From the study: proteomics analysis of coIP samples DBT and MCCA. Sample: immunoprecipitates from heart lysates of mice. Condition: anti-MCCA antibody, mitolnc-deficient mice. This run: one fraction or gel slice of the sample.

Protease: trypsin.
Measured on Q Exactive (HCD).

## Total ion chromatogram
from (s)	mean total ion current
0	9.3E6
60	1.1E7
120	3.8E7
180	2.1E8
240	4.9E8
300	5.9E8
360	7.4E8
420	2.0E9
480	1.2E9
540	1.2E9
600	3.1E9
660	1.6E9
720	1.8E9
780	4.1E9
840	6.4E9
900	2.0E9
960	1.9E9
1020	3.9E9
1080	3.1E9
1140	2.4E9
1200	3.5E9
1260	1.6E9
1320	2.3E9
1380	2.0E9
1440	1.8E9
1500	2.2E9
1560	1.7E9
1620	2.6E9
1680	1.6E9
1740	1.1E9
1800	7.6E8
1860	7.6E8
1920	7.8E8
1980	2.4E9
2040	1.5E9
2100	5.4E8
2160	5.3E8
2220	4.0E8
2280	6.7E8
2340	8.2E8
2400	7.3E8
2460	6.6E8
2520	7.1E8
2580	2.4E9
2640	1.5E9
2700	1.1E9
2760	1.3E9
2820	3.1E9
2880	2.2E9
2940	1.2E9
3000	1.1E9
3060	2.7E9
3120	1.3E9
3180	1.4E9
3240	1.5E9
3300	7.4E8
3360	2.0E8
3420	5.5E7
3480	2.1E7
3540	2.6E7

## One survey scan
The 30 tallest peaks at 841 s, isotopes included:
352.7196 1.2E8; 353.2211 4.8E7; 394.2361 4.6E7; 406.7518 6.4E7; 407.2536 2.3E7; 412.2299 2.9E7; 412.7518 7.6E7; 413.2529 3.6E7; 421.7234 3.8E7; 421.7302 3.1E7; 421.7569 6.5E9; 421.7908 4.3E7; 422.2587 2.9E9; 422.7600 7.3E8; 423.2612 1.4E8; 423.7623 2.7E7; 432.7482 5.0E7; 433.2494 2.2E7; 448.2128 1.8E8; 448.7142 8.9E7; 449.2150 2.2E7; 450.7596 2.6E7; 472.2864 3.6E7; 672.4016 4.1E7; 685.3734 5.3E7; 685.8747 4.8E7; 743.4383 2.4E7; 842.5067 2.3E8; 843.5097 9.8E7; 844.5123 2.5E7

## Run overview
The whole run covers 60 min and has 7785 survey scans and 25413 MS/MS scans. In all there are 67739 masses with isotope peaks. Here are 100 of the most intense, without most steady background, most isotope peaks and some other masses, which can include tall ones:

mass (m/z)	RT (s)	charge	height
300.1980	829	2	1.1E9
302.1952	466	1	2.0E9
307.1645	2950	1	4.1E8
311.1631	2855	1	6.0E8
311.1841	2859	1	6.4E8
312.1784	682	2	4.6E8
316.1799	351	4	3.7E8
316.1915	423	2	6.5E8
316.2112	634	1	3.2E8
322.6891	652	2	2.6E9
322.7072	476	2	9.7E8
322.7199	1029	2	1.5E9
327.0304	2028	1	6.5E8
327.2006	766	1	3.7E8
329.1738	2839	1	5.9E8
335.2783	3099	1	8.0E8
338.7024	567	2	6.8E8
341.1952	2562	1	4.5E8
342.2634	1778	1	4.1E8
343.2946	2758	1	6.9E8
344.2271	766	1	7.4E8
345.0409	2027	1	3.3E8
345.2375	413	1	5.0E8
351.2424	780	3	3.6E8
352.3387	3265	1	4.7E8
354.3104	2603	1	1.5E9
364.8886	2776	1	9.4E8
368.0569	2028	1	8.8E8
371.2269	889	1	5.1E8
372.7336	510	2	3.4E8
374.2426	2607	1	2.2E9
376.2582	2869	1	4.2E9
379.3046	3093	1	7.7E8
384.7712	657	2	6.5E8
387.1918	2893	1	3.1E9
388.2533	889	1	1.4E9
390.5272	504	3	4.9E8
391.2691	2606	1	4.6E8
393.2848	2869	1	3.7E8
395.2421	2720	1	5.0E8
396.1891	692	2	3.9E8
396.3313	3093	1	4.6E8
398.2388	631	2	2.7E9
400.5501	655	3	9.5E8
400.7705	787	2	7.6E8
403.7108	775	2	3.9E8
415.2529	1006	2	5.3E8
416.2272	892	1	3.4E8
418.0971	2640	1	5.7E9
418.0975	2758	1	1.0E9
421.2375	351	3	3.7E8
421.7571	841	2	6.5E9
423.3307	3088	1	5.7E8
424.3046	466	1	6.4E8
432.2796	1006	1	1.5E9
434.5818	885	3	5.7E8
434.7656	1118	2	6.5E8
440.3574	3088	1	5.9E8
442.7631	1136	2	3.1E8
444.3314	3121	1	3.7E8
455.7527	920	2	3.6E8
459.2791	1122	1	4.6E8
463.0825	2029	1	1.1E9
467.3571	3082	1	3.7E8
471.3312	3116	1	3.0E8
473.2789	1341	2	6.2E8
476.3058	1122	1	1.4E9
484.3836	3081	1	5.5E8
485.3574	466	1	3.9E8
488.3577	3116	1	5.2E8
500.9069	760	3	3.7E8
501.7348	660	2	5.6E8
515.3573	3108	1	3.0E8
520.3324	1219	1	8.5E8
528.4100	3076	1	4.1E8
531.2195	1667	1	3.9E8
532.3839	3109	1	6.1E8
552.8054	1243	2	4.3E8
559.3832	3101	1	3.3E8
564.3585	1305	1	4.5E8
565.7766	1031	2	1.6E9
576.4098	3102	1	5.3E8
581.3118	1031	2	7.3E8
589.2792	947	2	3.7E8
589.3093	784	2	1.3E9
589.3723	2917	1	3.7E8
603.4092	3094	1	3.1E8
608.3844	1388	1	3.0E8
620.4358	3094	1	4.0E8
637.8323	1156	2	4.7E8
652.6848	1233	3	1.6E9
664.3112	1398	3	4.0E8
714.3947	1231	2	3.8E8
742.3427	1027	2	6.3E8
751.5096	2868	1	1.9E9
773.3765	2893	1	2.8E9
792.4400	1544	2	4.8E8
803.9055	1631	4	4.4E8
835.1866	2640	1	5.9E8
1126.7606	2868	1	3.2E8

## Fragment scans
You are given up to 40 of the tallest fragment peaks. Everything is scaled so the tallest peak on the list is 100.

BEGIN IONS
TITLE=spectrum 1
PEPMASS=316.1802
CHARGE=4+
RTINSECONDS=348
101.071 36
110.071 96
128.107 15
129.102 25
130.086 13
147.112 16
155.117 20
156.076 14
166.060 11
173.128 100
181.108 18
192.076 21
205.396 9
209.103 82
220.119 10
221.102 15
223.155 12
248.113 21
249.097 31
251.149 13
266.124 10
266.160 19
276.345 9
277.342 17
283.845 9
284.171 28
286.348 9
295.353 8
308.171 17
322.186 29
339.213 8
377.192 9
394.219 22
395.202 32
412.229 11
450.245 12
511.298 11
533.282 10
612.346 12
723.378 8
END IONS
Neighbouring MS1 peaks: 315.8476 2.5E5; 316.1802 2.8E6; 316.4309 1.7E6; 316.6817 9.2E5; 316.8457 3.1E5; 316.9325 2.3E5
Top candidate: TVAHIQTVQHK
Confidence in the match: near certain
Alternative assignments: -
Matched peaks: imm. Q at 101.071, imm. H at 110.071, y1-H2O at 129.102, y1-NH3 at 130.086, y1 at 147.112, a2 at 173.128, y2-H2O at 266.160, y2 at 284.171, internal VAH at 308.171, internal AHI at 322.186, y3-H2O at 394.219, y3-NH3 at 395.202, y3 at 412.229, internal AHIQ at 450.245, y4 at 511.298, y5 at 612.346, y6-NH3 at 723.378

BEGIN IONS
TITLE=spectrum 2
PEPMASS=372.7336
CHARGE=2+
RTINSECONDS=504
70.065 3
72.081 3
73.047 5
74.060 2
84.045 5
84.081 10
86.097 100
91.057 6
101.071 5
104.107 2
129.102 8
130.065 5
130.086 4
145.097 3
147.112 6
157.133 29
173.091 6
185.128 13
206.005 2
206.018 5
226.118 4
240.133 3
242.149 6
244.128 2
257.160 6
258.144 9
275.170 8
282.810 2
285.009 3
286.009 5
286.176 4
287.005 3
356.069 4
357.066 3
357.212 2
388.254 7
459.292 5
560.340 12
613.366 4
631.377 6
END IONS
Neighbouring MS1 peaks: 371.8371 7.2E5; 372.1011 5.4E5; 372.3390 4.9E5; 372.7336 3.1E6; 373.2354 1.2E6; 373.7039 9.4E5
Top candidate: LATALQK
Confidence in the match: near certain
Alternative assignments: -
Matched peaks: imm. T at 74.060, imm. Q-NH3 at 84.045, imm. K-NH3 at 84.081, imm. L/I at 86.097, imm. Q at 101.071, y1-H2O at 129.102, y1-NH3 at 130.086, internal AT-CO at 145.097, y1 at 147.112, a2 at 157.133, internal AT at 173.091, b2 at 185.128, internal ATA-H2O at 226.118, internal LQ at 242.149, internal ATA at 244.128, y2-H2O at 257.160, y2-NH3 at 258.144, y2 at 275.170, b3 at 286.176, b4 at 357.212, y3 at 388.254, y4 at 459.292, y5 at 560.340, y6-H2O at 613.366, y6 at 631.377

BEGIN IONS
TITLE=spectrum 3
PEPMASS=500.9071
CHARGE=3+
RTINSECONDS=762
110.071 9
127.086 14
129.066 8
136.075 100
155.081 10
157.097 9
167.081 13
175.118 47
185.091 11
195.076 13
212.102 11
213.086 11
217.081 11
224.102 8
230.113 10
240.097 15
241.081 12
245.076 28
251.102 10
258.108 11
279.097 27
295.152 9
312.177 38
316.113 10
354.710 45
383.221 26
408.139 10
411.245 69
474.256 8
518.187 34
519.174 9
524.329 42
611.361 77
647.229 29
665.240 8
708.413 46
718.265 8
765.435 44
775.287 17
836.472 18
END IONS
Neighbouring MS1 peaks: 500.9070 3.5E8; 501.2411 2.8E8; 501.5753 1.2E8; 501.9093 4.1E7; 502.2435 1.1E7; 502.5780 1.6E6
Top candidate: QEYDEAGPSIVHR
Confidence in the match: near certain
Alternative assignments: -
Matched peaks: imm. H at 110.071, internal GP-CO at 127.086, internal AG at 129.066, imm. Y at 136.075, internal GP at 155.081, internal PS-CO at 157.097, internal PS-H2O at 167.081, y1 at 175.118, internal PS at 185.091, internal DE-CO at 217.081, a2 at 230.113, b2-H2O at 240.097, b2-NH3 at 241.081, internal DE at 245.076, internal YD-CO at 251.102, b2 at 258.108, internal YD at 279.097, y2-NH3 at 295.152, y2 at 312.177, internal DEA at 316.113, y6²⁺ at 354.710, y7²⁺ at 383.221, internal EYD at 408.139, y3 at 411.245, y9-H2O²⁺ at 474.256, b4-H2O at 518.187, b4-NH3 at 519.174, y4 at 524.329, y5 at 611.361, b5-H2O at 647.229, b5 at 665.240, y6 at 708.413, b6-H2O at 718.265, y7 at 765.435, b7-H2O at 775.287, y8 at 836.472

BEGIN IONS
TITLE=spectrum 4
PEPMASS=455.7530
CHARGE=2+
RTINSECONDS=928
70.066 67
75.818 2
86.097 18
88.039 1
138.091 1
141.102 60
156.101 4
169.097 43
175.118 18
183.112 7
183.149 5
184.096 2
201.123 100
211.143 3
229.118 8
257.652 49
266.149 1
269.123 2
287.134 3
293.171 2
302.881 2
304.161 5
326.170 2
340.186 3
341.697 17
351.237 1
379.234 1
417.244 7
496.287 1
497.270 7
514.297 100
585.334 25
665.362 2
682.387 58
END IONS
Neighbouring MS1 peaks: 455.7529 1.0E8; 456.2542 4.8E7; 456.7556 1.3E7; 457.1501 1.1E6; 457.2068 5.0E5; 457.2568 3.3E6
Top candidate: DLPAPIER
Confidence in the match: near certain
Alternative assignments: -
Matched peaks: imm. P at 70.066, imm. L/I at 86.097, a1 at 88.039, internal PA-CO at 141.102, internal PA at 169.097, y1 at 175.118, internal LP-CO at 183.149, a2 at 201.123, internal LP at 211.143, b2 at 229.118, y4²⁺ at 257.652, internal PAP at 266.149, y2-NH3 at 287.134, y5²⁺ at 293.171, y2 at 304.161, b3 at 326.170, internal PIE at 340.186, y6²⁺ at 341.697, internal LPAP at 379.234, y3 at 417.244, y4-H2O at 496.287, y4-NH3 at 497.270, y4 at 514.297, y5 at 585.334, y6-NH3 at 665.362, y6 at 682.387

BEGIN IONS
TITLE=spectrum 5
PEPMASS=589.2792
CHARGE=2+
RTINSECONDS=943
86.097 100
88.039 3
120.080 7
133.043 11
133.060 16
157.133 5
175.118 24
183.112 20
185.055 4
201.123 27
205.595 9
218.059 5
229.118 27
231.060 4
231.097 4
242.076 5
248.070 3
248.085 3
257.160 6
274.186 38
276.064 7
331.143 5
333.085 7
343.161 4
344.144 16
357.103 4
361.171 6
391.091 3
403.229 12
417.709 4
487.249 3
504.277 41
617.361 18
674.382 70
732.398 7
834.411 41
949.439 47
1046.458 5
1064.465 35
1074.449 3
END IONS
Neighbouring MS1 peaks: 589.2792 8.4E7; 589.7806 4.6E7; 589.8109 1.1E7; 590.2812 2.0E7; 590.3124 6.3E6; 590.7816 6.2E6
Top candidate: LDDC(cam)GLTEVR
Confidence in the match: near certain
Alternative assignments: -
Matched peaks: imm. L/I at 86.097, imm. D at 88.039, imm. C(cam) at 133.043, y1 at 175.118, a2 at 201.123, internal C(cam)G at 218.059, b2 at 229.118, internal DD at 231.060, internal TE at 231.097, internal DC(cam)-CO at 248.070, y2-NH3 at 257.160, y2 at 274.186, internal DC(cam) at 276.064, internal C(cam)GL at 331.143, internal DC(cam)G at 333.085, b3 at 344.144, internal DDC(cam) at 391.091, y3 at 403.229, y7²⁺ at 417.709, y4-NH3 at 487.249, y4 at 504.277, y5 at 617.361, y6 at 674.382, y7 at 834.411, y8 at 949.439, y9-H2O at 1046.458, y9 at 1064.465

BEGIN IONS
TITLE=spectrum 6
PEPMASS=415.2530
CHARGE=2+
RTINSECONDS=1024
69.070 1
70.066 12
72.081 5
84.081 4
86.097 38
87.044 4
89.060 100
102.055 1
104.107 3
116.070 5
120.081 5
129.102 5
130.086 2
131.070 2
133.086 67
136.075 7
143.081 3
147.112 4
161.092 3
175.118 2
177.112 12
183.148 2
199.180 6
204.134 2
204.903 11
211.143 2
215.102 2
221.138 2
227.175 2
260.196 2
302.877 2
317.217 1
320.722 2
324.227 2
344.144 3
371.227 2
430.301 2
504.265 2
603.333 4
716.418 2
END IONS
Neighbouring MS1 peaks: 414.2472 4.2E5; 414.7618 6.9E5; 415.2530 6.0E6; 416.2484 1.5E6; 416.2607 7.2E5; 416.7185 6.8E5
Top candidate: IIVDELK
Confidence in the match: near certain
Alternative assignments: -
Matched peaks: imm. V at 72.081, imm. K-NH3 at 84.081, imm. L/I at 86.097, imm. E at 102.055, y1-H2O at 129.102, y1-NH3 at 130.086, y1 at 147.112, a2 at 199.180, b2 at 227.175, y2 at 260.196, internal VDE at 344.144, y3-H2O at 371.227, y4 at 504.265, y5 at 603.333, y6 at 716.418

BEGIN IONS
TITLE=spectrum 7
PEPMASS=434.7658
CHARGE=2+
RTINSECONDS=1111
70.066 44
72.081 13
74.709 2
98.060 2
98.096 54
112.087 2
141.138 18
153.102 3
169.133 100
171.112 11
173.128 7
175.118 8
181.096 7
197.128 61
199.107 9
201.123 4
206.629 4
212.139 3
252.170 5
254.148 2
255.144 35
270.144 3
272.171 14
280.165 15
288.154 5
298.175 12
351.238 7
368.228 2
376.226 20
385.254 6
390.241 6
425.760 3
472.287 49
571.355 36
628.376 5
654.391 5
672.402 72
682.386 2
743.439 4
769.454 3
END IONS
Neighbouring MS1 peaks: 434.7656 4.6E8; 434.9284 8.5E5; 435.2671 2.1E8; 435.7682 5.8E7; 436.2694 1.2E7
Top candidate: (+26)-VATVSLPR
Confidence in the match: very likely
Alternative assignments: -
Matched peaks: imm. P at 70.066, imm. V at 72.081, a1 at 98.096, imm. R-NH3 at 112.087, a2 at 169.133, internal TV-CO at 173.128, y1 at 175.118, b2 at 197.128, internal TV at 201.123, y2-NH3 at 255.144, internal TVS-H2O at 270.144, y2 at 272.171, b3-H2O at 280.165, internal TVS at 288.154, b3 at 298.175, y3-NH3 at 368.228, y3 at 385.254, precursor-H2O²⁺ at 425.760, y4 at 472.287, y5 at 571.355, y6-H2O at 654.391, y6 at 672.402, y7 at 743.439

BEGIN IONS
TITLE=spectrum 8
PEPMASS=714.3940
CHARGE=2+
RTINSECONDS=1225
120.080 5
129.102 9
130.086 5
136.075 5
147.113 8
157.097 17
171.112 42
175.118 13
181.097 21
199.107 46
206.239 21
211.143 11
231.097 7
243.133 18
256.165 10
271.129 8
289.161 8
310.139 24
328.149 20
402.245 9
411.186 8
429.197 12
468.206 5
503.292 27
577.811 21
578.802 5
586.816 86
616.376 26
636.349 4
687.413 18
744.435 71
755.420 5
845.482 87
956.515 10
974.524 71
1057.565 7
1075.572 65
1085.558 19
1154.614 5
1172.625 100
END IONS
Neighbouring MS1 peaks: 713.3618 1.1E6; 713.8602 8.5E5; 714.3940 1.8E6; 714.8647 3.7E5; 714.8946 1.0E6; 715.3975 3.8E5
Top candidate: VGVPTETGALTLNR
Confidence in the match: near certain
Alternative assignments: -
Matched peaks: a2 at 129.102, b2 at 157.097, internal PT-CO at 171.112, y1 at 175.118, internal PT-H2O at 181.097, internal PT at 199.107, internal TE at 231.097, b3 at 256.165, y2 at 289.161, internal PTE-H2O at 310.139, internal PTE at 328.149, y3 at 402.245, internal PTET at 429.197, y4 at 503.292, y11-H2O²⁺ at 577.811, y11²⁺ at 586.816, y5 at 616.376, y12²⁺ at 636.349, y6 at 687.413, y7 at 744.435, y8 at 845.482, y9-H2O at 956.515, y9 at 974.524, y10-H2O at 1057.565, y10 at 1075.572, y11-H2O at 1154.614, y11 at 1172.625

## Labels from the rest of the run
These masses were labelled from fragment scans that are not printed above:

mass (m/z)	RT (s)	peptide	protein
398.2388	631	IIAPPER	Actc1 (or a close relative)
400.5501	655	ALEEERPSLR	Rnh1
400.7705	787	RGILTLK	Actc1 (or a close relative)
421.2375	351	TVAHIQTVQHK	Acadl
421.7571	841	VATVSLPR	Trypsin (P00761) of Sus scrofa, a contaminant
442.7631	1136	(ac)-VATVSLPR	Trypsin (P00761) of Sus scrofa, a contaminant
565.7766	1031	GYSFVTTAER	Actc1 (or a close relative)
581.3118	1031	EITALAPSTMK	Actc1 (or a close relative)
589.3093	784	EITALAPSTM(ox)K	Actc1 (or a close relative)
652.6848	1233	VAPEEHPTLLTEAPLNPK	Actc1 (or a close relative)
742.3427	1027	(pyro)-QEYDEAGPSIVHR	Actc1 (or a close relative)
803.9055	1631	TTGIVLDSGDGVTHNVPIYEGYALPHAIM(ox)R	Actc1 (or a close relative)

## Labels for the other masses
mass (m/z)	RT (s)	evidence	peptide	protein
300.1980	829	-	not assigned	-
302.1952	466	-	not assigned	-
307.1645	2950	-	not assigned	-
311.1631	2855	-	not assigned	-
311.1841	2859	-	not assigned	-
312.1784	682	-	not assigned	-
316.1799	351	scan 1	TVAHIQTVQHK	Acadl
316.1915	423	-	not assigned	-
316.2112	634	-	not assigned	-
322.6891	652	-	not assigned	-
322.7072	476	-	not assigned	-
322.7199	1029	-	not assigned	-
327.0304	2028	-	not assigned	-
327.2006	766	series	likely an ethoxylated polymer, one of a series with steps of C2H4O	-
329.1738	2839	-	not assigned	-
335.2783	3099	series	likely an ethoxylated polymer, one of a series with steps of C2H4O	-
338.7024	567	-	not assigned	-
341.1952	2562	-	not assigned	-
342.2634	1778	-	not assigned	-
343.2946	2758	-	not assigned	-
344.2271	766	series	likely an ethoxylated polymer, one of a series with steps of C2H4O	-
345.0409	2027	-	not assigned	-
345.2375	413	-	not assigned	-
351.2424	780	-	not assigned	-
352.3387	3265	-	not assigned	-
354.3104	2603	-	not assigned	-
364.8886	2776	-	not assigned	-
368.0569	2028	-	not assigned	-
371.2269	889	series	likely an ethoxylated polymer, one of a series with steps of C2H4O	-
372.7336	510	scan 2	LATALQK	Tpm1 (or a close relative)
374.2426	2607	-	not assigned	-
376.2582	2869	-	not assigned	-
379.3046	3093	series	likely an ethoxylated polymer, one of a series with steps of C2H4O	-
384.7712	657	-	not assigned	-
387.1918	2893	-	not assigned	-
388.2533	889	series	likely an ethoxylated polymer, one of a series with steps of C2H4O	-
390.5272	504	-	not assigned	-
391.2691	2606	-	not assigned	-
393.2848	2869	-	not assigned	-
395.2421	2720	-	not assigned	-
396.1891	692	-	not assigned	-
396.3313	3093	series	likely an ethoxylated polymer, one of a series with steps of C2H4O	-
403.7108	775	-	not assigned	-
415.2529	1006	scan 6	IIVDELK	Rack1 (or a close relative)
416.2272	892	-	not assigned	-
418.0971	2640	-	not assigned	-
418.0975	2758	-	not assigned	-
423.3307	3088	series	likely an ethoxylated polymer, one of a series with steps of C2H4O	-
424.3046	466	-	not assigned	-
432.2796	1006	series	likely an ethoxylated polymer, one of a series with steps of C2H4O	-
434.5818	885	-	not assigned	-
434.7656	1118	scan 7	(+26)-VATVSLPR	Trypsin (P00761) of Sus scrofa, a contaminant
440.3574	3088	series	likely an ethoxylated polymer, one of a series with steps of C2H4O	-
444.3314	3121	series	likely an ethoxylated polymer, one of a series with steps of C2H4O	-
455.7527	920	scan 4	DLPAPIER	Ighg2a (or a close relative)
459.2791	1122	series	likely an ethoxylated polymer, one of a series with steps of C2H4O	-
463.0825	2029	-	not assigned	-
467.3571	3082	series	likely an ethoxylated polymer, one of a series with steps of C2H4O	-
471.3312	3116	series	likely an ethoxylated polymer, one of a series with steps of C2H4O	-
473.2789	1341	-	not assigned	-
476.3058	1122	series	likely an ethoxylated polymer, one of a series with steps of C2H4O	-
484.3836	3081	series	likely an ethoxylated polymer, one of a series with steps of C2H4O	-
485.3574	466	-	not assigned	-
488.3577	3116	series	likely an ethoxylated polymer, one of a series with steps of C2H4O	-
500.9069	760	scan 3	QEYDEAGPSIVHR	Actc1 (or a close relative)
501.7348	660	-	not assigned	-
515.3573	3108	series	likely an ethoxylated polymer, one of a series with steps of C2H4O	-
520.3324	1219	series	likely an ethoxylated polymer, one of a series with steps of C2H4O	-
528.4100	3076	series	likely an ethoxylated polymer, one of a series with steps of C2H4O	-
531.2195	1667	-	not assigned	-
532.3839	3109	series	likely an ethoxylated polymer, one of a series with steps of C2H4O	-
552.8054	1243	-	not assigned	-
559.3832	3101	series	likely an ethoxylated polymer, one of a series with steps of C2H4O	-
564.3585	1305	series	likely an ethoxylated polymer, one of a series with steps of C2H4O	-
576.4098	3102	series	likely an ethoxylated polymer, one of a series with steps of C2H4O	-
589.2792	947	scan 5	LDDC(cam)GLTEVR	Rnh1
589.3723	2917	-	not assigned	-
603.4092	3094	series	likely an ethoxylated polymer, one of a series with steps of C2H4O	-
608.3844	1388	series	likely an ethoxylated polymer, one of a series with steps of C2H4O	-
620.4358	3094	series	likely an ethoxylated polymer, one of a series with steps of C2H4O	-
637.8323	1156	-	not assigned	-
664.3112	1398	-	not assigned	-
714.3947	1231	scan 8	VGVPTETGALTLNR	Acaa2
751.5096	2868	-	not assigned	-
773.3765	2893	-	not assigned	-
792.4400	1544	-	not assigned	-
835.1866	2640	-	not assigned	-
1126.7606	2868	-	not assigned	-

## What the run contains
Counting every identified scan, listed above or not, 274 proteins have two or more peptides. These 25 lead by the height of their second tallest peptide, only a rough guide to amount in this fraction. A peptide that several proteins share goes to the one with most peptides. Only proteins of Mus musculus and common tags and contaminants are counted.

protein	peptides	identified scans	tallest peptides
Actin, alpha cardiac muscle 1 (Actc1, P68033) (or a close relative)	64	305	2.7E9 1.6E9 1.6E9
Ribonuclease inhibitor (Rnh1, Q91VI7)	13	53	9.5E8 3.7E8 3.4E8
Immunoglobulin heavy constant gamma 2A (Ighg2a, P01865) (or a close relative)	25	112	3.6E8 3.5E8 1.1E8
Glyceraldehyde-3-phosphate dehydrogenase (Gapdh, P16858)	35	116	4.2E8 2.7E8 2.6E8
Tropomyosin alpha-1 chain (Tpm1, P58771)	49	164	3.4E8 2.4E8 1.9E8
3-ketoacyl-CoA thiolase, mitochondrial (Acaa2, Q8BWT1)	40	131	3.8E8 2.2E8 2.0E8
Long-chain specific acyl-CoA dehydrogenase, mitochondrial (Acadl, P51174)	32	149	3.7E8 2.0E8 1.9E8
Ig heavy chain V region 5-76 (P18529)	5	16	3.0E8 1.8E8 2.5E6
Isocitrate dehydrogenase [NADP], mitochondrial (Idh2, P54071)	27	83	2.0E8 1.7E8 1.4E8
ADP/ATP translocase 1 (Slc25a4, P48962)	21	42	1.6E8 1.5E8 8.4E7
Keratin, type I cytoskeletal 10 (KRT10, P13645, Homo sapiens), a common contaminant	33	83	2.5E8 1.3E8 1.3E8
Medium-chain specific acyl-CoA dehydrogenase, mitochondrial (Acadm, P45952)	23	74	1.5E8 1.3E8 1.2E8
Heterogeneous nuclear ribonucleoprotein D0 (Hnrnpd, Q60668)	19	40	1.3E8 1.2E8 8.5E7
Troponin T, cardiac muscle (Tnnt2, P50752)	19	54	1.2E8 1.1E8 7.1E7
Cytochrome b-c1 complex subunit 2, mitochondrial (Uqcrc2, Q9DB77)	22	68	1.7E8 9.9E7 9.3E7
Trypsin (P00761, Sus scrofa), a common contaminant	12	75	6.5E9 9.4E7 3.1E7
Keratin, type II cytoskeletal 2 epidermal (KRT2, P35908, Homo sapiens), a common contaminant	33	55	1.0E8 9.1E7 6.6E7
Electron transfer flavoprotein subunit alpha, mitochondrial (Etfa, Q99LC5)	20	45	1.5E8 8.2E7 5.2E7
Elongation factor Tu, mitochondrial (Tufm, Q8BFR5)	27	49	8.1E7 7.1E7 4.8E7
Keratin, type II cytoskeletal 1 (KRT1, P04264, Homo sapiens), a common contaminant	30	92	8.3E7 6.8E7 6.6E7
Isocitrate dehydrogenase [NAD] subunit, mitochondrial (Idh3b, Q91VA7)	21	45	7.9E7 6.3E7 4.8E7
Heterogeneous nuclear ribonucleoprotein A/B (Hnrnpab, Q99020)	14	33	8.6E7 6.3E7 3.2E7
Keratin, type I cytoskeletal 9 (KRT9, P35527, Homo sapiens), a common contaminant	23	49	2.1E8 6.1E7 1.8E7
Heterogeneous nuclear ribonucleoproteins A2/B1 (Hnrnpa2b1, O88569)	24	50	7.0E7 5.8E7 4.9E7
Acetyl-CoA acetyltransferase, mitochondrial (Acat1, Q8QZT1)	23	49	7.4E7 5.5E7 4.8E7